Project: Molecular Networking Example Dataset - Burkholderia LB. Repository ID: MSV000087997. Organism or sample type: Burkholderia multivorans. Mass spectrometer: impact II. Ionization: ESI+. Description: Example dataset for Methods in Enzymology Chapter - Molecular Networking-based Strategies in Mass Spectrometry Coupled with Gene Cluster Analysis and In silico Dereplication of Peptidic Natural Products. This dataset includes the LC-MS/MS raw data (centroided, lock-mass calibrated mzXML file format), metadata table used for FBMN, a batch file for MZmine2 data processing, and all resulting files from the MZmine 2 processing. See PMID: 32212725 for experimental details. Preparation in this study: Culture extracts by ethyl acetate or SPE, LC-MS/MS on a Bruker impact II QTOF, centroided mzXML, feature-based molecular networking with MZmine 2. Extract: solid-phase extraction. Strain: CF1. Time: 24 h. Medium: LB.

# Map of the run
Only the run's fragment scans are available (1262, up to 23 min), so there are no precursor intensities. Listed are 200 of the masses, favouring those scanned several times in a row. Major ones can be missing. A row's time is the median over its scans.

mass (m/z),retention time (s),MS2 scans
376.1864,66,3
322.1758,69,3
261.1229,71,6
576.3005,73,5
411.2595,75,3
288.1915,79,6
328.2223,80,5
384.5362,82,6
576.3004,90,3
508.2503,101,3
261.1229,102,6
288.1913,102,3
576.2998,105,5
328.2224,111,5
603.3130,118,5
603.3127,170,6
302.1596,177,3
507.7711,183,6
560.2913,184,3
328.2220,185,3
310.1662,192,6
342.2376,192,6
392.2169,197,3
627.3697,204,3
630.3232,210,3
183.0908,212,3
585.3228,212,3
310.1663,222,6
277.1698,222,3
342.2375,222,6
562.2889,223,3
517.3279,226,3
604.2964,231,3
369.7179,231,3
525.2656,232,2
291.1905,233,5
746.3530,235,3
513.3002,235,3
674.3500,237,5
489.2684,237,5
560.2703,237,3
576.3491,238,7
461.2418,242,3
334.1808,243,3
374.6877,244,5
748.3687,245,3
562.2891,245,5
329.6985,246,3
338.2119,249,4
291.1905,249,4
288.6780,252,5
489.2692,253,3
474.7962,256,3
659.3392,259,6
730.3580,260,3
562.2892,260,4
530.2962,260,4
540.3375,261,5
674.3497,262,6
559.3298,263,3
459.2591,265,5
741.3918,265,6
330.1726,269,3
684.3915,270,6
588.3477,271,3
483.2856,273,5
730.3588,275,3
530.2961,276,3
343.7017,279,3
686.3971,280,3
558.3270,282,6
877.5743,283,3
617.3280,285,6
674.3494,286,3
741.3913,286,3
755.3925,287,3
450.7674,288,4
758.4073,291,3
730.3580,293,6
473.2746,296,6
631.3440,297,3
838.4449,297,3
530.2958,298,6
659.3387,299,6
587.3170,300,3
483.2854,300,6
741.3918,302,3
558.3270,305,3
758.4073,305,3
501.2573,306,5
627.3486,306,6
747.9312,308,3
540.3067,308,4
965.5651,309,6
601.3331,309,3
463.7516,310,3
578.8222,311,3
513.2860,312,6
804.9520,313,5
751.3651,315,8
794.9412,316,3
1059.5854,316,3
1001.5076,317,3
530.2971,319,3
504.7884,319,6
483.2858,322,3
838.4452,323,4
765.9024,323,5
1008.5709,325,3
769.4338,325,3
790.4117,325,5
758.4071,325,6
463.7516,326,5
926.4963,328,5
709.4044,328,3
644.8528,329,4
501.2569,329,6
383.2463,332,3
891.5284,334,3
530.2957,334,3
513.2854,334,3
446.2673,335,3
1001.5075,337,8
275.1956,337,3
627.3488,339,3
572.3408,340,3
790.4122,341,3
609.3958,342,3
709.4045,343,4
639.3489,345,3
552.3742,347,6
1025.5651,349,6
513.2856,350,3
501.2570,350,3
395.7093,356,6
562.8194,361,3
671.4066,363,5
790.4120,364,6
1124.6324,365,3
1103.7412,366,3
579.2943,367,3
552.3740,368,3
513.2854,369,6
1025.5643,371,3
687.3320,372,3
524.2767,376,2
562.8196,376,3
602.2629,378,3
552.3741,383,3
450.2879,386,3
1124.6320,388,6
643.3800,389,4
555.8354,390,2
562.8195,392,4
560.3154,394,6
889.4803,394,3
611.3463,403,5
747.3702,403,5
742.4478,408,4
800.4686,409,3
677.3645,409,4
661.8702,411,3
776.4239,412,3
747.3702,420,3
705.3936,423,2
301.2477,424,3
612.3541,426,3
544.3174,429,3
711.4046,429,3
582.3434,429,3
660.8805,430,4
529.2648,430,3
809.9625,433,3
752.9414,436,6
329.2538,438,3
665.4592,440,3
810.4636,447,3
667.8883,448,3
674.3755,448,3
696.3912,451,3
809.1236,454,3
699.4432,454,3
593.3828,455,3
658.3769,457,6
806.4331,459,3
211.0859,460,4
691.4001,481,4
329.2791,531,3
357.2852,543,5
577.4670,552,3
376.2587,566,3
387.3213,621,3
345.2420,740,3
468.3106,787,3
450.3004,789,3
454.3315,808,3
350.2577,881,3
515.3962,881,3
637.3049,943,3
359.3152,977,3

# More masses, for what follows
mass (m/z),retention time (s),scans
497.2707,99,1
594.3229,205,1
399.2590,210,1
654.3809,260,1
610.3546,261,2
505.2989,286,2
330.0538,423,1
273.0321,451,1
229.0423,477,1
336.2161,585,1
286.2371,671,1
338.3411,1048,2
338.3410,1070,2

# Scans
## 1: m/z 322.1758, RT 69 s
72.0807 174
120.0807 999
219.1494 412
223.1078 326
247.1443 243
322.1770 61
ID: [M+H]+ of C16H23N3O4; probably Val-Phe-Gly, CC(C)C(N)C(=O)NC(Cc1ccccc1)C(=O)NCC(=O)O or a near isomer.
Peak assignments: 322.1770: C16H24N3O4+ (precursor) | 247.1443: C14H19N2O2+ (C2H5NO2 lost) | 223.1078: C11H15N2O3+ (C5H9NO lost) | 219.1494: C13H19N2O+ | 120.0807: C8H10N+ | 72.0807: C4H10N+

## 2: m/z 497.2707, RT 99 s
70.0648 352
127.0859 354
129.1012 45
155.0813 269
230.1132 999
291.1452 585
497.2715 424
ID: [M+H]+ of C22H36N6O7; a weak lead is CCC(C)C(NC(=O)C1CCCN1C(=O)CN)C(=O)N1CCCC1C(=O)NC(CC(N)=O)C(=O)O or something close to it. Class: Polypeptides.
Ranked candidates for C22H36N6O7 [M+H]+: 0.28 CCC(C)C(NC(=O)C1CCCN1C(=O)CN)C(=O)N1CCCC1C(=O)NC(CC(N)=O)C(=O)O | 0.06 CC(C)CC(NC(=O)C1CCCN1C(=O)CN)C(=O)N1CCCC1C(=O)NC(CC(N)=O)C(=O)O (in silico) | 0.04 CCC(C)C(NC(=O)CNC(=O)C1CCCN1)C(=O)N1CCCC1C(=O)NC(CC(N)=O)C(=O)O (in silico) | 0.62 something else
Peak assignments: 497.2715: C22H37N6O7+ (precursor) | 230.1132: C9H16N3O4+ | 155.0813: C7H11N2O2+ | 129.1012: C6H13N2O+ | 127.0859: C6H11N2O+ | 70.0648: C4H8N+

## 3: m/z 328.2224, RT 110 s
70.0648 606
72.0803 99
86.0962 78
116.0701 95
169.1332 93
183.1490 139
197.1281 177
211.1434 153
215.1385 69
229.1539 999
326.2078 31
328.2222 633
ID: [M+H]+ of C16H29N3O4; a weak lead is Diprotin B, CC(C)CC(NC(=O)C1CCCN1C(=O)C(N)C(C)C)C(=O)O or something close to it.
Ranked candidates for C16H29N3O4 [M+H]+: 0.30 Diprotin B, CC(C)CC(NC(=O)C1CCCN1C(=O)C(N)C(C)C)C(=O)O | 0.11 CCC(C)C(NC(=O)C1CCCN1C(=O)C(N)C(C)C)C(=O)O | 0.59 something else
Peak assignments: 328.2222: C16H30N3O4+ (precursor) | 229.1539: C11H21N2O3+ (C5H9NO lost) | 215.1385: C10H19N2O3+ | 211.1434: C11H19N2O2+ | 197.1281: C10H17N2O2+ | 169.1332: C9H17N2O+ | 116.0701: C5H10NO2+ | 86.0962: C5H12N+ | 72.0803: C4H10N+ | 70.0648: C4H8N+

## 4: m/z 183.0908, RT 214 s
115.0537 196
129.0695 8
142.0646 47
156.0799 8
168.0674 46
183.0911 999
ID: C12H10N2, seen as [M+H]+; assigned to Harman, Cc1nccc2c1[nH]c1ccccc12.
Ranked candidates for C12H10N2 [M+H]+: 0.92 Harman, Cc1nccc2c1[nH]c1ccccc12 | 0.08 something else
Peak assignments: 183.0911: C12H11N2+ (precursor) | 142.0646: C10H8N+ (C2H3N lost) | 115.0537: C9H7+ (C3H4N2 lost)

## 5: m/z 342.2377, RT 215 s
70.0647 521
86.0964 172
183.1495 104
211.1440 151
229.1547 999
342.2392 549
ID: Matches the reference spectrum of diprotin A. Formula C17H31N3O4, ion [M+H]+, structure C(C)(CC)C(NC(=O)C1CCCN1C(=O)C(N)C(C)CC)C(=O)O. A positional isomer or stereoisomer could give the same spectrum.
Peak assignments: 342.2392: C17H32N3O4+ (precursor) | 229.1547: C11H21N2O3+ | 211.1440: C11H19N2O2+ | 86.0964: C5H12N+ | 70.0647: C4H8N+

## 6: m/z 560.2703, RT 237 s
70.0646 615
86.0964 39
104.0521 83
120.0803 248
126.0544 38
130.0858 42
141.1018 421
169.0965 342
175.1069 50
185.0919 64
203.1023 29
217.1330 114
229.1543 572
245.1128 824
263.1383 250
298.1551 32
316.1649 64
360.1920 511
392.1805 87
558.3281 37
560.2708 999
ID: [M+H]+ of C27H37N5O8; probably CC(N)C(=O)N1CCCC1C(=O)NC(Cc1ccccc1)C(=O)N1CCCC1C(=O)NC(CCC(=O)O)C(=O)O or a near isomer.
Peak assignments: 560.2708: C27H38N5O8+ (precursor) | 316.1649: C17H22N3O3+ | 263.1383: C14H19N2O3+ | 245.1128: C10H17N2O5+ | 229.1543: C11H21N2O3+ | 217.1330: C13H17N2O+ | 185.0919: C8H13N2O3+ | 175.1069: C7H15N2O3+ | 169.0965: C8H13N2O2+ | 141.1018: C7H13N2O+ | 130.0858: C6H12NO2+ | 126.0544: C6H8NO2+ | 120.0803: C8H10N+ | 86.0964: C5H12N+ | 70.0646: C4H8N+

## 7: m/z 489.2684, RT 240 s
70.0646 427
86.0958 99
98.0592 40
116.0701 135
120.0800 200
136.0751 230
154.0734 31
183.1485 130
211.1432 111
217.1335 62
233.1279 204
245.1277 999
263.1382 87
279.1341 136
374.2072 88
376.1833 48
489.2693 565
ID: [M+H]+ of C25H36N4O6; a weak lead is CC(C)CC(N)C(=O)N1CCCC1C(=O)NC(Cc1ccc(O)cc1)C(=O)N1CCCC1C(=O)O or something close to it.
Ranked candidates for C25H36N4O6 [M+H]+: 0.10 CC(C)CC(N)C(=O)N1CCCC1C(=O)NC(Cc1ccc(O)cc1)C(=O)N1CCCC1C(=O)O | 0.03 CCC(C)C(N)C(=O)N1CCCC1C(=O)NC(Cc1ccc(O)cc1)C(=O)N1CCCC1C(=O)O (in silico) | 0.87 something else
Peak assignments: 489.2693: C25H37N4O6+ (precursor) | 376.1833: C19H26N3O5+ | 374.2072: C20H28N3O4+ | 279.1341: C14H19N2O4+ | 263.1382: C14H19N2O3+ | 245.1277: C14H17N2O2+ | 233.1279: C13H17N2O2+ | 217.1335: C13H17N2O+ | 211.1432: C11H19N2O2+ | 136.0751: C8H10NO+ | 120.0800: C8H10N+ | 116.0701: C5H10NO2+ | 98.0592: C5H8NO+ | 86.0958: C5H12N+ | 70.0646: C4H8N+

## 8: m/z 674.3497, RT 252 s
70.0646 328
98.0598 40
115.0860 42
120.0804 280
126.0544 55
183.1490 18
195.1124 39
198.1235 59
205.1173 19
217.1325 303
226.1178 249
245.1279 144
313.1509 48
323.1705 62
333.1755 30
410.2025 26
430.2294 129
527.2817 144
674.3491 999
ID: [M+H]+ of C32H47N7O9; probably CC(C)C(NC(=O)C(CO)NC(=O)C(CCC(N)=O)NC(=O)C1CCCN1C(=O)C1CCCN1C(=O)C(N)Cc1ccccc1)C(=O)O or a near isomer. Class: Polypeptides.
Peak assignments: 674.3491: C32H48N7O9+ (precursor) | 245.1279: C14H17N2O2+ | 226.1178: C10H16N3O3+ | 217.1325: C13H17N2O+ | 198.1235: C9H16N3O2+ | 195.1124: C10H15N2O2+ | 126.0544: C6H8NO2+ | 120.0804: C8H10N+ | 115.0860: C5H11N2O+ | 98.0598: C5H8NO+ | 70.0646: C4H8N+

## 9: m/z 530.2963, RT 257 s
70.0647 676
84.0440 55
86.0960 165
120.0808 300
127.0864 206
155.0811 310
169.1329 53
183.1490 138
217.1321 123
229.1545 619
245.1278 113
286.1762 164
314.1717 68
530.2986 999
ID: [M+H]+ of C27H39N5O6; a weak lead is CCC(C)C(NC(=O)C1CCCN1C(=O)CNC(=O)C1CCCN1C(=O)C(N)Cc1ccccc1)C(=O)O or something close to it.
Ranked candidates for C27H39N5O6 [M+H]+: 0.40 CCC(C)C(NC(=O)C1CCCN1C(=O)CNC(=O)C1CCCN1C(=O)C(N)Cc1ccccc1)C(=O)O | 0.04 CC(C)CC(NC(=O)C1CCCN1C(=O)CNC(=O)C1CCCN1C(=O)C(N)Cc1ccccc1)C(=O)O (in silico) | 0.56 something else
Peak assignments: 530.2986: C27H40N5O6+ (precursor) | 286.1762: C13H24N3O4+ | 245.1278: C14H17N2O2+ | 229.1545: C11H21N2O3+ | 217.1321: C13H17N2O+ | 169.1329: C9H17N2O+ | 155.0811: C7H11N2O2+ | 127.0864: C6H11N2O+ | 120.0808: C8H10N+ | 86.0960: C5H12N+ | 84.0440: C4H6NO+ | 70.0647: C4H8N+

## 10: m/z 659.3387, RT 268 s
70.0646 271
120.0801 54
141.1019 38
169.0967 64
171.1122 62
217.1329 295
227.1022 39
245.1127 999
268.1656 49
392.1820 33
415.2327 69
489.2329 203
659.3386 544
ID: [M+H]+ of C32H46N6O9; probably CC(NC(=O)C(N)C(C)C)C(=O)N1CCCC1C(=O)NC(Cc1ccccc1)C(=O)N1CCCC1C(=O)NC(CCC(=O)O)C(=O)O or a near isomer.
Peak assignments: 659.3386: C32H47N6O9+ (precursor) | 268.1656: C13H22N3O3+ | 217.1329: C13H17N2O+ | 171.1122: C8H15N2O2+ | 169.0967: C8H13N2O2+ | 120.0801: C8H10N+ | 70.0646: C4H8N+

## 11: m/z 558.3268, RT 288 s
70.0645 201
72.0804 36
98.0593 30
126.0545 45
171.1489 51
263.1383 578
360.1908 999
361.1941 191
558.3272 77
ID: [M+H]+ of C29H43N5O6; probably CC(C)C(N)C(=O)NC(C(=O)N1CCCC1C(=O)N1CCCC1C(=O)NC(Cc1ccccc1)C(=O)O)C(C)C or a near isomer. Class: Polypeptides.
Peak assignments: 558.3272: C29H44N5O6+ (precursor) | 263.1383: C14H19N2O3+ | 171.1489: C9H19N2O+ | 126.0545: C6H8NO2+ | 70.0645: C4H8N+

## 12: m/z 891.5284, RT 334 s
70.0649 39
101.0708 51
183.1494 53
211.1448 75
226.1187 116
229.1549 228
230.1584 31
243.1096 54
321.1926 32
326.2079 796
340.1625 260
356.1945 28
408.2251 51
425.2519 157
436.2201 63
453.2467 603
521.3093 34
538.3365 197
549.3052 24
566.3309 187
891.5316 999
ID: [M+H]+ of C42H70N10O11; a weak lead is CCC(C)C(NC(=O)C(CC(N)=O)NC(=O)C(CCC(N)=O)NC(=O)C1CCCN1C(=O)C(N)CC(C)C)C(=O)N1CCCC1C(=O)N1CCCC1C(=O)NC(CC(C)C)C(=O)O or something close to it.
Ranked candidates for C42H70N10O11 [M+H]+: 0.13 CCC(C)C(NC(=O)C(CC(N)=O)NC(=O)C(CCC(N)=O)NC(=O)C1CCCN1C(=O)C(N)CC(C)C)C(=O)N1CCCC1C(=O)N1CCCC1C(=O)NC(CC(C)C)C(=O)O | 0.87 something else
Peak assignments: 891.5316: C42H71N10O11+ (precursor) | 229.1549: C11H21N2O3+ | 226.1187: C10H16N3O3+ | 211.1448: C11H19N2O2+ | 101.0708: C4H9N2O+ | 70.0649: C4H8N+

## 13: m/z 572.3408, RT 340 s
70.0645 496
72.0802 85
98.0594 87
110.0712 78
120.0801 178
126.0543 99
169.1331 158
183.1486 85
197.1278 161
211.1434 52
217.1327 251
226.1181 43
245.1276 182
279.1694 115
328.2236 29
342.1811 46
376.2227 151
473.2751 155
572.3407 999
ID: [M+H]+ of C30H45N5O6; a weak lead is CC(C)CC(NC(=O)C(Cc1ccccc1)NC(=O)C1CCCN1C(=O)C1CCCN1C(=O)C(N)C(C)C)C(=O)O or something close to it. Class: Polypeptides.
Peak assignments: 572.3407: C30H46N5O6+ (precursor) | 473.2751: C25H37N4O5+ (C5H9NO lost) | 342.1811: C19H24N3O3+ | 279.1694: C15H23N2O3+ | 245.1276: C14H17N2O2+ | 226.1181: C10H16N3O3+ | 217.1327: C13H17N2O+ | 211.1434: C11H19N2O2+ | 197.1278: C10H17N2O2+ | 169.1331: C9H17N2O+ | 126.0543: C6H8NO2+ | 120.0801: C8H10N+ | 110.0712: C5H8N3+ | 98.0594: C5H8NO+ | 72.0802: C4H10N+ | 70.0645: C4H8N+

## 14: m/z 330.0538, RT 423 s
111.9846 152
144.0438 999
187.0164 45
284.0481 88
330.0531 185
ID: Likely Indolokine A3, O=C(O)CNC(=O)c1csc(C(=O)c2c[nH]c3ccccc23)n1 (C15H11N3O4S, [M+H]+).
Ranked candidates for C15H11N3O4S [M+H]+: 0.74 Indolokine A3, O=C(O)CNC(=O)c1csc(C(=O)c2c[nH]c3ccccc23)n1 | 0.26 something else
Peak assignments: 330.0531: C15H12N3O4S+ (precursor) | 284.0481: C14H10N3O2S+ (CH2O2 lost) | 144.0438: C9H6NO+ from *C(=O)c1c[nH]c2ccccc12 | 111.9846: C4H2NOS+

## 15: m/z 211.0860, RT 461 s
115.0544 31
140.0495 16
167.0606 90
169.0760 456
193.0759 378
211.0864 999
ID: Likely 1-acetyl beta carboline, CC(=O)c1nccc2c1[nH]c1ccccc12 (C13H10N2O, [M+H]+).
Ranked candidates for C13H10N2O [M+H]+: 0.74 1-acetyl beta carboline, CC(=O)c1nccc2c1[nH]c1ccccc12 | 0.05 1-(3H-benzo[e]benzimidazol-2-yl)ethanone, CC(=O)c1nc2c(ccc3ccccc32)[nH]1 | 0.21 something else
Peak assignments: 211.0864: C13H11N2O+ (precursor) | 193.0759: C13H9N2+ (H2O lost) | 169.0760: C11H9N2+ (C2H2O lost) | 167.0606: C11H7N2+ (C2H4O lost) | 115.0544: C9H7+ (C4H4N2O lost)

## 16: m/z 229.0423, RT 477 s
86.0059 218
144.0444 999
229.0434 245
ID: Likely Indothiazinone, O=C(c1nccs1)c1c[nH]c2ccccc12 (C12H8N2OS, [M+H]+). Class: Indoles and derivatives.
Ranked candidates for C12H8N2OS [M+H]+: 0.80 Indothiazinone, O=C(c1nccs1)c1c[nH]c2ccccc12 | 0.20 something else
Peak assignments: 229.0434: C12H9N2OS+ (precursor) | 144.0444: C9H6NO+ from *C(=O)c1c[nH]c2ccccc12 | 86.0059: C3H4NS+

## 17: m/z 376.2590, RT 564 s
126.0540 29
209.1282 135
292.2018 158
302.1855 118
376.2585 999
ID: Likely CC(C)(C)C(=O)Nc1cc(NC(=O)C(C)(C)C)cc(NC(=O)C(C)(C)C)c1 (C21H33N3O3, [M+H]+). Class: Benzene and substituted derivatives.
Ranked candidates for C21H33N3O3 [M+H]+: 0.71 CC(C)(C)C(=O)Nc1cc(NC(=O)C(C)(C)C)cc(NC(=O)C(C)(C)C)c1 | 0.29 something else
Peak assignments: 376.2585: C21H34N3O3+ (precursor) | 302.1855: C17H24N3O2+ (C4H10O lost) | 292.2018: C16H26N3O2+ from *Nc1cc(NC(=O)C(C)(C)C)cc(NC(=O)C(C)(C)C)c1 | 209.1282: C11H17N2O2+ | 126.0540: C6H8NO2+

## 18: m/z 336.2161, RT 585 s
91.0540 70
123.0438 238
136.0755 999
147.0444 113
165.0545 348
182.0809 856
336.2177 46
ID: Neutral formula C19H29NO4 ([M+H]+); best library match C10:0 N-Acyl Tyrosine, SMILES CCCCCCCCCC(=O)NC(Cc1ccc(O)cc1)C(=O)O.
Peak assignments: 336.2177: C19H30NO4+ (precursor) | 182.0809: C9H12NO3+ from *NC(Cc1ccc(O)cc1)C(=O)O | 165.0545: C9H9O3+ from *C(Cc1ccc(O)cc1)C(=O)O | 147.0444: C9H7O2+ | 136.0755: C8H10NO+ tyrosine immonium | 123.0438: C7H7O2+ | 91.0540: C7H7+ benzyl/tropylium

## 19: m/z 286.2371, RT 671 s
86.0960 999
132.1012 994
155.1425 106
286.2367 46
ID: [M+H]+ of C16H31NO3; a weak lead is 2-(decanoylamino)hexanoic acid, CCCCCCCCCC(=O)NC(CCCC)C(=O)O or something close to it.
Peak assignments: 286.2367: C16H32NO3+ (precursor) | 155.1425: C10H19O+ | 132.1012: C6H14NO2+ | 86.0960: C5H12N+

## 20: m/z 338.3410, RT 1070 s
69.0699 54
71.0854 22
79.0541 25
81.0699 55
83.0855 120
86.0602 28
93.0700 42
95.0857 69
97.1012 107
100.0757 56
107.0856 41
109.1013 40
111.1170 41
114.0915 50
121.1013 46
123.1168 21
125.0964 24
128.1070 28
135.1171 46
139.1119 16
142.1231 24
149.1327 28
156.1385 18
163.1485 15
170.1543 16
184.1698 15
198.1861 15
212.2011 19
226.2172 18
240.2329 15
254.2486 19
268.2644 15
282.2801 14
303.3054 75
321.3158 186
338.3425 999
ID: Lipid FA 22:1 amide (C22H43NO, [M+H]+), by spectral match.
Peak assignments: 338.3425: C22H44NO+ (precursor) | 321.3158: C22H41O+ (NH3 lost) | 303.3054: C22H39+ (H2O + NH3 lost) | 268.2644: C17H34NO+ (C5H10 lost) | 254.2486: C16H32NO+ (C6H12 lost) | 240.2329: C15H30NO+ (C7H14 lost) | 226.2172: C14H28NO+ | 212.2011: C13H26NO+ | 198.1861: C12H24NO+ | 170.1543: C10H20NO+ | 163.1485: C12H19+ | 156.1385: C9H18NO+ | 149.1327: C11H17+ | 142.1231: C8H16NO+ | 139.1119: C9H15O+ | 135.1171: C10H15+ | 128.1070: C7H14NO+ | 125.0964: C8H13O+ | 123.1168: C9H15+ | 121.1013: C9H13+ | 114.0915: C6H12NO+ | 111.1170: C8H15+ | 109.1013: C8H13+ | 107.0856: C8H11+ | 100.0757: C5H10NO+ | 97.1012: C7H13+ | 95.0857: C7H11+ | 93.0700: C7H9+ | 86.0602: C4H8NO+ | 83.0855: C6H11+ | 81.0699: C6H9+ | 79.0541: C6H7+ | 71.0854: C5H11+ | 69.0699: C5H9+

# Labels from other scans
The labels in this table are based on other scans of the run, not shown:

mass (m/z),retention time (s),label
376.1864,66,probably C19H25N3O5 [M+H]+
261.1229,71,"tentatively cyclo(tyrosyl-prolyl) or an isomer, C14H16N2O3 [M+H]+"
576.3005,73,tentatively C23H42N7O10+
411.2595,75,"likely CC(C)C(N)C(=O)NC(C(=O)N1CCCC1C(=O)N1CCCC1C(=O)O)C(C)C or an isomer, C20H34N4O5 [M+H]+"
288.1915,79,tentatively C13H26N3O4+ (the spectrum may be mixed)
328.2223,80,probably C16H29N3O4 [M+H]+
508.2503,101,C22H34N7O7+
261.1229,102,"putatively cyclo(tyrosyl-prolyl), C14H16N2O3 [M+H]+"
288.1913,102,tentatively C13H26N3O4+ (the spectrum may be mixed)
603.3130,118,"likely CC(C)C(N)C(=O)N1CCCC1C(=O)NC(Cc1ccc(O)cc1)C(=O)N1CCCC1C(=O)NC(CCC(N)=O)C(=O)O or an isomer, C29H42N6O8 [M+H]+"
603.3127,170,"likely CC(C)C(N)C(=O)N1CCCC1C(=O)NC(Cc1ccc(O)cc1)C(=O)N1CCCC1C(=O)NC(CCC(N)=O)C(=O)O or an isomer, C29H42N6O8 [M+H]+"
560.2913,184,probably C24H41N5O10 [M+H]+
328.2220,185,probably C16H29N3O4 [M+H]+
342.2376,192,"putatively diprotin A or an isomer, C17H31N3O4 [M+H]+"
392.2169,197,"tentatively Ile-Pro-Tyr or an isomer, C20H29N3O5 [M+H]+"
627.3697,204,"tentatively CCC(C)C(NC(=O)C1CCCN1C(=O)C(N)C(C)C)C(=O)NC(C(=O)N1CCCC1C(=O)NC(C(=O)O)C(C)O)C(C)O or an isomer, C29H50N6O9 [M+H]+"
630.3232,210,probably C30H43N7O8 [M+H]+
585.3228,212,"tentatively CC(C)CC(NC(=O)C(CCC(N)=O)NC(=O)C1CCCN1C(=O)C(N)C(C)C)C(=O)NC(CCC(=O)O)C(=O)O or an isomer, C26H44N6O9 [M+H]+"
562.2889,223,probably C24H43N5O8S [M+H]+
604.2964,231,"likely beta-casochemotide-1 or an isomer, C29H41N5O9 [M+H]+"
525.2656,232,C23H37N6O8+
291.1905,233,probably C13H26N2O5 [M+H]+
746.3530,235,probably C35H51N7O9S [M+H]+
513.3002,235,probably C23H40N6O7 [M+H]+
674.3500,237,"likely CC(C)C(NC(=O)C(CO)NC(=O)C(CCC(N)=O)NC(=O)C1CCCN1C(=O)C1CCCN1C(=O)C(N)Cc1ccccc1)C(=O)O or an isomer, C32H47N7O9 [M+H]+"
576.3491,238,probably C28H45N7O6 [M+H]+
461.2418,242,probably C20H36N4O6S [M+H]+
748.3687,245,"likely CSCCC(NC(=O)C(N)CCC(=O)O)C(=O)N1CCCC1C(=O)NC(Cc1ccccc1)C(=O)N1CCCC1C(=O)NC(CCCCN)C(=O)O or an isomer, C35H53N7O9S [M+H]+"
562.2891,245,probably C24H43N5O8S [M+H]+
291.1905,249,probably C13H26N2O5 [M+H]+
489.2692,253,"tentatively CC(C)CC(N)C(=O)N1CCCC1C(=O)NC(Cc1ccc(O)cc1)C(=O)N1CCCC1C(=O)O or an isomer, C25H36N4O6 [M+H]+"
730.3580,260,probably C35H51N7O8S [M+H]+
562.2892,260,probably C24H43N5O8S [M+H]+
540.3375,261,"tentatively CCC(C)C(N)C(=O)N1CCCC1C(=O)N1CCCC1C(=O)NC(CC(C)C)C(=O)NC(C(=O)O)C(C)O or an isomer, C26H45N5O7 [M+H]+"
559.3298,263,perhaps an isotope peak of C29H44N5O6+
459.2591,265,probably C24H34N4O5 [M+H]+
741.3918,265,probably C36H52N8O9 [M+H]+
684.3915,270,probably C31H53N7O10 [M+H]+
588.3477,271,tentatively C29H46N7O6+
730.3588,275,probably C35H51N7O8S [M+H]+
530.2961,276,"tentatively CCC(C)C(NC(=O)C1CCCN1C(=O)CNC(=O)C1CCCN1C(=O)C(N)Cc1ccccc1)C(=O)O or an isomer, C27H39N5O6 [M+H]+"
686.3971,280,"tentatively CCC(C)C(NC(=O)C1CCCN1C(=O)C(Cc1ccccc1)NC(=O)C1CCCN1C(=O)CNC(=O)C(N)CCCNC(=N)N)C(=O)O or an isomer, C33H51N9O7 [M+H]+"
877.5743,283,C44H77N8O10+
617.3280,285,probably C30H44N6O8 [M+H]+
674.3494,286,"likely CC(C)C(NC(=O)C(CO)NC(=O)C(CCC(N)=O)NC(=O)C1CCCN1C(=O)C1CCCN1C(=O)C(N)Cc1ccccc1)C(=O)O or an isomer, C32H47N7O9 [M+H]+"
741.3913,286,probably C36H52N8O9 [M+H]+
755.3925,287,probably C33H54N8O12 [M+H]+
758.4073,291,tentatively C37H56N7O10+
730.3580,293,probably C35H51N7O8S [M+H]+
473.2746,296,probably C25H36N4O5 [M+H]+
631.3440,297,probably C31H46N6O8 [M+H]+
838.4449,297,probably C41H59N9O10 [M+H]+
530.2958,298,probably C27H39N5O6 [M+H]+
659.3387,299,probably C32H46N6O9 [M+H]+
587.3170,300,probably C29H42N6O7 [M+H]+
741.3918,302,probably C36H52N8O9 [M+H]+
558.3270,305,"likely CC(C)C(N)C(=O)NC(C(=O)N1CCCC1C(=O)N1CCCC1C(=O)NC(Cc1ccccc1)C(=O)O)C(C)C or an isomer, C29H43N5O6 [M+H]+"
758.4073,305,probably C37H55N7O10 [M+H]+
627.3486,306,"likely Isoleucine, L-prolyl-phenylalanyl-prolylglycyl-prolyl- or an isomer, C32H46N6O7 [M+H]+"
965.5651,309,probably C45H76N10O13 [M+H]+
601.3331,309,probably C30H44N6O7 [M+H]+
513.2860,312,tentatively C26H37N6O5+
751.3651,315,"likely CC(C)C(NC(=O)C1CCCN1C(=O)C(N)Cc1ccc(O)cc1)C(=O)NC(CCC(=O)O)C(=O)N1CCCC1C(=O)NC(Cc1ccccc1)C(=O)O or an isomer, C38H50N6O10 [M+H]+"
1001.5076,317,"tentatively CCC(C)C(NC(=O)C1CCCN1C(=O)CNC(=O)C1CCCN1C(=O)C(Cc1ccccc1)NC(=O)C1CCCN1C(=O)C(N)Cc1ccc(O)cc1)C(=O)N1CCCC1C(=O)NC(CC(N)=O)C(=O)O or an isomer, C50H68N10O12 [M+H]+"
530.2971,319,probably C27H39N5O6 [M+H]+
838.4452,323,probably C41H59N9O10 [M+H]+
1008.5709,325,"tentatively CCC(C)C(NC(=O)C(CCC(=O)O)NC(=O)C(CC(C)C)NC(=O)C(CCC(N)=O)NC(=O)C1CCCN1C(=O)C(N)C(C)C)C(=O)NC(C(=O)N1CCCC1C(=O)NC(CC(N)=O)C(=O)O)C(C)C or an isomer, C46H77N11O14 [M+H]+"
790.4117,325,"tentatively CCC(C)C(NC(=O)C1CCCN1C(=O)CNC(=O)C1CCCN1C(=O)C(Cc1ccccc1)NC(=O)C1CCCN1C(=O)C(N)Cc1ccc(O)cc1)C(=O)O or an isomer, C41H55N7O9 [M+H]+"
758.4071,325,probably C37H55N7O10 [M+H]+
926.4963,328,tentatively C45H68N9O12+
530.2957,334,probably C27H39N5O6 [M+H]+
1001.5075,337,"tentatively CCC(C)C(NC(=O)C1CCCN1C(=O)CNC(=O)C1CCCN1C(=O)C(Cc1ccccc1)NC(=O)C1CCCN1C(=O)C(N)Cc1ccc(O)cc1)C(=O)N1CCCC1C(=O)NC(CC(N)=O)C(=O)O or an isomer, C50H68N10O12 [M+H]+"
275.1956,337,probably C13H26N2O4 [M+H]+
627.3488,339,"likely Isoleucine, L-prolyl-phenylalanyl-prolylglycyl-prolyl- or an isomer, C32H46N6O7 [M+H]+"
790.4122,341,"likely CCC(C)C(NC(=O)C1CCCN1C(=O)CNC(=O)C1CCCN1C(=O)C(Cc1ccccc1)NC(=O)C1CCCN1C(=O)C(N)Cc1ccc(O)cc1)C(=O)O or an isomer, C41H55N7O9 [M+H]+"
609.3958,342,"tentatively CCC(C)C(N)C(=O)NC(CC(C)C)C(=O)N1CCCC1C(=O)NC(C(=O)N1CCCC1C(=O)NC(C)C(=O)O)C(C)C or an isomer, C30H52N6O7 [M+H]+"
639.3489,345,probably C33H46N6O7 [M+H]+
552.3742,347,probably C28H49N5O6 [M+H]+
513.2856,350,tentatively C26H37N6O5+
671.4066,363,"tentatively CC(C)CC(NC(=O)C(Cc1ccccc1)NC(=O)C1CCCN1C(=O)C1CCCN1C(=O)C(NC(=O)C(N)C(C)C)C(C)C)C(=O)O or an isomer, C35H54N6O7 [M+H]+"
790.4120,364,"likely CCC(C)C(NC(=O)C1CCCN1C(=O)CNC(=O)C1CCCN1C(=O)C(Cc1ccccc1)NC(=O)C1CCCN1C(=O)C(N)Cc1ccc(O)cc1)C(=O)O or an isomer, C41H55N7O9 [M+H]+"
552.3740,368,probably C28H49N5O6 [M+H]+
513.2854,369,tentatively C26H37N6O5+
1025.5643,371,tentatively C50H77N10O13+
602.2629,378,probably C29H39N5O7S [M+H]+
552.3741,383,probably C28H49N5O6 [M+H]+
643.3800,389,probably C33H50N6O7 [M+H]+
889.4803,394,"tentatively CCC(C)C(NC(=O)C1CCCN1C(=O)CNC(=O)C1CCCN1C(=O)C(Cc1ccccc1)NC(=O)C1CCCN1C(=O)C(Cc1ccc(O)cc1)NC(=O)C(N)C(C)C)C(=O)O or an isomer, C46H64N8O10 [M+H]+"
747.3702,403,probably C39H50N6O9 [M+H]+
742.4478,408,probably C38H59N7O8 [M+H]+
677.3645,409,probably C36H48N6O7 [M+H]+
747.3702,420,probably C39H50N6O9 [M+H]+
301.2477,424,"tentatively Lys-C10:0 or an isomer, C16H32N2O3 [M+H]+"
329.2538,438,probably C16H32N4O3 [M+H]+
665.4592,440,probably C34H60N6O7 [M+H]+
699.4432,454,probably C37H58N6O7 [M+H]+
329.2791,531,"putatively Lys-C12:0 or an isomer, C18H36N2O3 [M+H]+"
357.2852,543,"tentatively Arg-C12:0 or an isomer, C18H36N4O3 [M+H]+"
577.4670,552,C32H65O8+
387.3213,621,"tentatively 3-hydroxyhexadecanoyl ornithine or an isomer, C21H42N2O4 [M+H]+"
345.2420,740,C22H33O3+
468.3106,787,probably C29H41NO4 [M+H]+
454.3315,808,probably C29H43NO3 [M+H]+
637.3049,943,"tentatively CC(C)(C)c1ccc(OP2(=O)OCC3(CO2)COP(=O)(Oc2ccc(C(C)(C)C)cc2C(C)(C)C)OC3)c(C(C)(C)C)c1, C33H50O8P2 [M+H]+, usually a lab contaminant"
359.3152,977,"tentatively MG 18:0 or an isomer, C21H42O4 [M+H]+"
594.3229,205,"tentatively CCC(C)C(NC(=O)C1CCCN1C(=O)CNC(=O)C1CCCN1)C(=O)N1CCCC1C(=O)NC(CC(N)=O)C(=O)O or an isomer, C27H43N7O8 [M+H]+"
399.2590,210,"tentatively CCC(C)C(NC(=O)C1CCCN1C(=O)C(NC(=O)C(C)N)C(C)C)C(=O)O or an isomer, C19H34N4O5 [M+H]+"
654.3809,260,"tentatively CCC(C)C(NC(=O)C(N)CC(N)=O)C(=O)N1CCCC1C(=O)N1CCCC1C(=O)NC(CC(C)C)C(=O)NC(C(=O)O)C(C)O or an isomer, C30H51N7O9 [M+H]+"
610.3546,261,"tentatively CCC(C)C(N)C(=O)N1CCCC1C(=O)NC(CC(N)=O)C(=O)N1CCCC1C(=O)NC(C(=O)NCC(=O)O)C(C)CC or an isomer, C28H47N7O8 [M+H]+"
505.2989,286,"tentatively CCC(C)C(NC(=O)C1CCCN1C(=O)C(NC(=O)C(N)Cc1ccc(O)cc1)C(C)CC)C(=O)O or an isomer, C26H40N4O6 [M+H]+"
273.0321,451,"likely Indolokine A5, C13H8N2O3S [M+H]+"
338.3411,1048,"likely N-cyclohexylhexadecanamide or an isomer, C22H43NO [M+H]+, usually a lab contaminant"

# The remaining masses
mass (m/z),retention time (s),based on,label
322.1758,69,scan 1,"likely Val-Phe-Gly or an isomer, C16H23N3O4 [M+H]+"
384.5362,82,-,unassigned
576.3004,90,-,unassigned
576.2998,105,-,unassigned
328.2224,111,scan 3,"tentatively Diprotin B or an isomer, C16H29N3O4 [M+H]+"
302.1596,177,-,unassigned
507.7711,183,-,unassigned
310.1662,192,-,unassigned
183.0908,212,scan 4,"Harman, C12H10N2 [M+H]+"
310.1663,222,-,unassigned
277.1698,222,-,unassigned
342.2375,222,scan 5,"putatively diprotin A or an isomer, C17H31N3O4 [M+H]+"
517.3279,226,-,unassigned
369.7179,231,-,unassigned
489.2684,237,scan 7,"tentatively CC(C)CC(N)C(=O)N1CCCC1C(=O)NC(Cc1ccc(O)cc1)C(=O)N1CCCC1C(=O)O or an isomer, C25H36N4O6 [M+H]+"
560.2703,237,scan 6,"likely CC(N)C(=O)N1CCCC1C(=O)NC(Cc1ccccc1)C(=O)N1CCCC1C(=O)NC(CCC(=O)O)C(=O)O or an isomer, C27H37N5O8 [M+H]+"
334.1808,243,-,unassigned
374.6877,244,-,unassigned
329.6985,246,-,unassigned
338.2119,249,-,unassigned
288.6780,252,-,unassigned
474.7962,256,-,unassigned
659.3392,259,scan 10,"likely CC(NC(=O)C(N)C(C)C)C(=O)N1CCCC1C(=O)NC(Cc1ccccc1)C(=O)N1CCCC1C(=O)NC(CCC(=O)O)C(=O)O or an isomer, C32H46N6O9 [M+H]+"
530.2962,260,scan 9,"tentatively CCC(C)C(NC(=O)C1CCCN1C(=O)CNC(=O)C1CCCN1C(=O)C(N)Cc1ccccc1)C(=O)O or an isomer, C27H39N5O6 [M+H]+"
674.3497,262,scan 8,"likely CC(C)C(NC(=O)C(CO)NC(=O)C(CCC(N)=O)NC(=O)C1CCCN1C(=O)C1CCCN1C(=O)C(N)Cc1ccccc1)C(=O)O or an isomer, C32H47N7O9 [M+H]+"
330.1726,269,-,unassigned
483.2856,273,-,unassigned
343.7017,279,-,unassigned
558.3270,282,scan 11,"likely CC(C)C(N)C(=O)NC(C(=O)N1CCCC1C(=O)N1CCCC1C(=O)NC(Cc1ccccc1)C(=O)O)C(C)C or an isomer, C29H43N5O6 [M+H]+"
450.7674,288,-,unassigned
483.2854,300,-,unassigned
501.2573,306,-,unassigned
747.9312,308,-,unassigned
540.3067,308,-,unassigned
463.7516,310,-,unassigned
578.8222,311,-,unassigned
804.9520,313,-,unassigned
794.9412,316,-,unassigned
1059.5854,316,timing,probably [2M+H]+ of the molecule that gives 530.2971 (C27H39N5O6)
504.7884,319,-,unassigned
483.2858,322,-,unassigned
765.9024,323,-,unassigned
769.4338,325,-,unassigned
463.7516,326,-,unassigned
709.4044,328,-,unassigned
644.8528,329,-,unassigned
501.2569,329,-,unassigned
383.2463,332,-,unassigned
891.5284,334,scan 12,"tentatively CCC(C)C(NC(=O)C(CC(N)=O)NC(=O)C(CCC(N)=O)NC(=O)C1CCCN1C(=O)C(N)CC(C)C)C(=O)N1CCCC1C(=O)N1CCCC1C(=O)NC(CC(C)C)C(=O)O or an isomer, C42H70N10O11 [M+H]+"
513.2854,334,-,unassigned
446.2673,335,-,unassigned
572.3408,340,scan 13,"tentatively CC(C)CC(NC(=O)C(Cc1ccccc1)NC(=O)C1CCCN1C(=O)C1CCCN1C(=O)C(N)C(C)C)C(=O)O or an isomer, C30H45N5O6 [M+H]+"
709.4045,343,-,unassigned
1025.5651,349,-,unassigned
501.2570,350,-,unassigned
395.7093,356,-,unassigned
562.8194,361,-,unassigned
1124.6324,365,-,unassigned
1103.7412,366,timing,probably [2M+H]+ of the molecule that gives 552.3740 (C28H49N5O6)
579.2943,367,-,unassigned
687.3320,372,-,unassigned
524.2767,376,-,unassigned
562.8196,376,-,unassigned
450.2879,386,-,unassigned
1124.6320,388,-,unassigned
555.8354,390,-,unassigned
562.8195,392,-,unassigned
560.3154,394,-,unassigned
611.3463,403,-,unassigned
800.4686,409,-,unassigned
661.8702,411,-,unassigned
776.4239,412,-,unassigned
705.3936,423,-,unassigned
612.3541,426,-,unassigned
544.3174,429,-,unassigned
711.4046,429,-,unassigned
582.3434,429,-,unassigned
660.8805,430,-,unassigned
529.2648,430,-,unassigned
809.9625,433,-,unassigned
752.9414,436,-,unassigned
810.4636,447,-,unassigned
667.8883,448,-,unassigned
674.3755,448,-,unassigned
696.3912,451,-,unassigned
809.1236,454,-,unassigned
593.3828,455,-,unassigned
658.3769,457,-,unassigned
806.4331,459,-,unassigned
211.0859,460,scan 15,"likely 1-acetyl beta carboline, C13H10N2O [M+H]+"
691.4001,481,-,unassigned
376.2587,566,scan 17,"likely CC(C)(C)C(=O)Nc1cc(NC(=O)C(C)(C)C)cc(NC(=O)C(C)(C)C)c1, C21H33N3O3 [M+H]+, usually a lab contaminant"
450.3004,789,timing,probably [M+H-H2O]+ of the molecule that gives 468.3106 (C29H41NO4)
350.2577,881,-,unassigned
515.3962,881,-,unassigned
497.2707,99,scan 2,"tentatively CCC(C)C(NC(=O)C1CCCN1C(=O)CN)C(=O)N1CCCC1C(=O)NC(CC(N)=O)C(=O)O or an isomer, C22H36N6O7 [M+H]+"
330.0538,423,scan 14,"likely Indolokine A3, C15H11N3O4S [M+H]+"
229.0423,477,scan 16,"likely Indothiazinone, C12H8N2OS [M+H]+"
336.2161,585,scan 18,"putatively C10:0 N-Acyl Tyrosine, C19H29NO4 [M+H]+"
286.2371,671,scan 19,"tentatively 2-(decanoylamino)hexanoic acid or an isomer, C16H31NO3 [M+H]+"
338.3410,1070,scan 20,"putatively FA 22:1 amide, C22H43NO [M+H]+, usually a lab contaminant"

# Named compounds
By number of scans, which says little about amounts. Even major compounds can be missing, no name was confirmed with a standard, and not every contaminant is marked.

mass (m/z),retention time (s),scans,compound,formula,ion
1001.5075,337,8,tentatively CCC(C)C(NC(=O)C1CCCN1C(=O)CNC(=O)C1CCCN1C(=O)C(Cc1ccccc1)NC(=O)C1CCCN1C(=O)C(N)Cc1ccc(O)cc1)C(=O)N1CCCC1C(=O)NC(CC(N)=O)C(=O)O or an isomer,C50H68N10O12,[M+H]+
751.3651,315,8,likely CC(C)C(NC(=O)C1CCCN1C(=O)C(N)Cc1ccc(O)cc1)C(=O)NC(CCC(=O)O)C(=O)N1CCCC1C(=O)NC(Cc1ccccc1)C(=O)O or an isomer,C38H50N6O10,[M+H]+
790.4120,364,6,likely CCC(C)C(NC(=O)C1CCCN1C(=O)CNC(=O)C1CCCN1C(=O)C(Cc1ccccc1)NC(=O)C1CCCN1C(=O)C(N)Cc1ccc(O)cc1)C(=O)O or an isomer,C41H55N7O9,[M+H]+
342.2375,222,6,putatively diprotin A or an isomer,C17H31N3O4,[M+H]+
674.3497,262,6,likely CC(C)C(NC(=O)C(CO)NC(=O)C(CCC(N)=O)NC(=O)C1CCCN1C(=O)C1CCCN1C(=O)C(N)Cc1ccccc1)C(=O)O or an isomer,C32H47N7O9,[M+H]+
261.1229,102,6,putatively cyclo(tyrosyl-prolyl),C14H16N2O3,[M+H]+
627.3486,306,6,"likely Isoleucine, L-prolyl-phenylalanyl-prolylglycyl-prolyl- or an isomer",C32H46N6O7,[M+H]+
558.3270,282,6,likely CC(C)C(N)C(=O)NC(C(=O)N1CCCC1C(=O)N1CCCC1C(=O)NC(Cc1ccccc1)C(=O)O)C(C)C or an isomer,C29H43N5O6,[M+H]+
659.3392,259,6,likely CC(NC(=O)C(N)C(C)C)C(=O)N1CCCC1C(=O)NC(Cc1ccccc1)C(=O)N1CCCC1C(=O)NC(CCC(=O)O)C(=O)O or an isomer,C32H46N6O9,[M+H]+
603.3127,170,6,likely CC(C)C(N)C(=O)N1CCCC1C(=O)NC(Cc1ccc(O)cc1)C(=O)N1CCCC1C(=O)NC(CCC(N)=O)C(=O)O or an isomer,C29H42N6O8,[M+H]+
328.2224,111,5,tentatively Diprotin B or an isomer,C16H29N3O4,[M+H]+
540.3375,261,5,tentatively CCC(C)C(N)C(=O)N1CCCC1C(=O)N1CCCC1C(=O)NC(CC(C)C)C(=O)NC(C(=O)O)C(C)O or an isomer,C26H45N5O7,[M+H]+
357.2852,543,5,tentatively Arg-C12:0 or an isomer,C18H36N4O3,[M+H]+
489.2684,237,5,tentatively CC(C)CC(N)C(=O)N1CCCC1C(=O)NC(Cc1ccc(O)cc1)C(=O)N1CCCC1C(=O)O or an isomer,C25H36N4O6,[M+H]+
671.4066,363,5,tentatively CC(C)CC(NC(=O)C(Cc1ccccc1)NC(=O)C1CCCN1C(=O)C1CCCN1C(=O)C(NC(=O)C(N)C(C)C)C(C)C)C(=O)O or an isomer,C35H54N6O7,[M+H]+
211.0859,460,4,likely 1-acetyl beta carboline,C13H10N2O,[M+H]+
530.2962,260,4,tentatively CCC(C)C(NC(=O)C1CCCN1C(=O)CNC(=O)C1CCCN1C(=O)C(N)Cc1ccccc1)C(=O)O or an isomer,C27H39N5O6,[M+H]+
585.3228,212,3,tentatively CC(C)CC(NC(=O)C(CCC(N)=O)NC(=O)C1CCCN1C(=O)C(N)C(C)C)C(=O)NC(CCC(=O)O)C(=O)O or an isomer,C26H44N6O9,[M+H]+
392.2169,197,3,tentatively Ile-Pro-Tyr or an isomer,C20H29N3O5,[M+H]+
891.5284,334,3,tentatively CCC(C)C(NC(=O)C(CC(N)=O)NC(=O)C(CCC(N)=O)NC(=O)C1CCCN1C(=O)C(N)CC(C)C)C(=O)N1CCCC1C(=O)N1CCCC1C(=O)NC(CC(C)C)C(=O)O or an isomer,C42H70N10O11,[M+H]+
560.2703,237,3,likely CC(N)C(=O)N1CCCC1C(=O)NC(Cc1ccccc1)C(=O)N1CCCC1C(=O)NC(CCC(=O)O)C(=O)O or an isomer,C27H37N5O8,[M+H]+
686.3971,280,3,tentatively CCC(C)C(NC(=O)C1CCCN1C(=O)C(Cc1ccccc1)NC(=O)C1CCCN1C(=O)CNC(=O)C(N)CCCNC(=N)N)C(=O)O or an isomer,C33H51N9O7,[M+H]+
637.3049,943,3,"tentatively CC(C)(C)c1ccc(OP2(=O)OCC3(CO2)COP(=O)(Oc2ccc(C(C)(C)C)cc2C(C)(C)C)OC3)c(C(C)(C)C)c1, usually a lab contaminant",C33H50O8P2,[M+H]+
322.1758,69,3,likely Val-Phe-Gly or an isomer,C16H23N3O4,[M+H]+
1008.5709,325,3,tentatively CCC(C)C(NC(=O)C(CCC(=O)O)NC(=O)C(CC(C)C)NC(=O)C(CCC(N)=O)NC(=O)C1CCCN1C(=O)C(N)C(C)C)C(=O)NC(C(=O)N1CCCC1C(=O)NC(CC(N)=O)C(=O)O)C(C)C or an isomer,C46H77N11O14,[M+H]+
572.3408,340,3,tentatively CC(C)CC(NC(=O)C(Cc1ccccc1)NC(=O)C1CCCN1C(=O)C1CCCN1C(=O)C(N)C(C)C)C(=O)O or an isomer,C30H45N5O6,[M+H]+
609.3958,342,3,tentatively CCC(C)C(N)C(=O)NC(CC(C)C)C(=O)N1CCCC1C(=O)NC(C(=O)N1CCCC1C(=O)NC(C)C(=O)O)C(C)C or an isomer,C30H52N6O7,[M+H]+
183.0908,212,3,Harman,C12H10N2,[M+H]+
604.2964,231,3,likely beta-casochemotide-1 or an isomer,C29H41N5O9,[M+H]+
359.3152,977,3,tentatively MG 18:0 or an isomer,C21H42O4,[M+H]+
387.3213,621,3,tentatively 3-hydroxyhexadecanoyl ornithine or an isomer,C21H42N2O4,[M+H]+
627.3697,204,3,tentatively CCC(C)C(NC(=O)C1CCCN1C(=O)C(N)C(C)C)C(=O)NC(C(=O)N1CCCC1C(=O)NC(C(=O)O)C(C)O)C(C)O or an isomer,C29H50N6O9,[M+H]+
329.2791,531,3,putatively Lys-C12:0 or an isomer,C18H36N2O3,[M+H]+
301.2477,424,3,tentatively Lys-C10:0 or an isomer,C16H32N2O3,[M+H]+
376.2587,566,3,"likely CC(C)(C)C(=O)Nc1cc(NC(=O)C(C)(C)C)cc(NC(=O)C(C)(C)C)c1, usually a lab contaminant",C21H33N3O3,[M+H]+
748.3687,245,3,likely CSCCC(NC(=O)C(N)CCC(=O)O)C(=O)N1CCCC1C(=O)NC(Cc1ccccc1)C(=O)N1CCCC1C(=O)NC(CCCCN)C(=O)O or an isomer,C35H53N7O9S,[M+H]+
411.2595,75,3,likely CC(C)C(N)C(=O)NC(C(=O)N1CCCC1C(=O)N1CCCC1C(=O)O)C(C)C or an isomer,C20H34N4O5,[M+H]+
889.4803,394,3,tentatively CCC(C)C(NC(=O)C1CCCN1C(=O)CNC(=O)C1CCCN1C(=O)C(Cc1ccccc1)NC(=O)C1CCCN1C(=O)C(Cc1ccc(O)cc1)NC(=O)C(N)C(C)C)C(=O)O or an isomer,C46H64N8O10,[M+H]+
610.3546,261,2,tentatively CCC(C)C(N)C(=O)N1CCCC1C(=O)NC(CC(N)=O)C(=O)N1CCCC1C(=O)NC(C(=O)NCC(=O)O)C(C)CC or an isomer,C28H47N7O8,[M+H]+
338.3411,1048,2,"likely N-cyclohexylhexadecanamide or an isomer, usually a lab contaminant",C22H43NO,[M+H]+
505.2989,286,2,tentatively CCC(C)C(NC(=O)C1CCCN1C(=O)C(NC(=O)C(N)Cc1ccc(O)cc1)C(C)CC)C(=O)O or an isomer,C26H40N4O6,[M+H]+
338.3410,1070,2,"putatively FA 22:1 amide, usually a lab contaminant",C22H43NO,[M+H]+
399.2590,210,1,tentatively CCC(C)C(NC(=O)C1CCCN1C(=O)C(NC(=O)C(C)N)C(C)C)C(=O)O or an isomer,C19H34N4O5,[M+H]+
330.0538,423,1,likely Indolokine A3,C15H11N3O4S,[M+H]+
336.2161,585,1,putatively C10:0 N-Acyl Tyrosine,C19H29NO4,[M+H]+
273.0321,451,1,likely Indolokine A5,C13H8N2O3S,[M+H]+
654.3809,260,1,tentatively CCC(C)C(NC(=O)C(N)CC(N)=O)C(=O)N1CCCC1C(=O)N1CCCC1C(=O)NC(CC(C)C)C(=O)NC(C(=O)O)C(C)O or an isomer,C30H51N7O9,[M+H]+
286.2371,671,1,tentatively 2-(decanoylamino)hexanoic acid or an isomer,C16H31NO3,[M+H]+
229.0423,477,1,likely Indothiazinone,C12H8N2OS,[M+H]+
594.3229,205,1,tentatively CCC(C)C(NC(=O)C1CCCN1C(=O)CNC(=O)C1CCCN1)C(=O)N1CCCC1C(=O)NC(CC(N)=O)C(=O)O or an isomer,C27H43N7O8,[M+H]+
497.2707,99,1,tentatively CCC(C)C(NC(=O)C1CCCN1C(=O)CN)C(=O)N1CCCC1C(=O)NC(CC(N)=O)C(=O)O or an isomer,C22H36N6O7,[M+H]+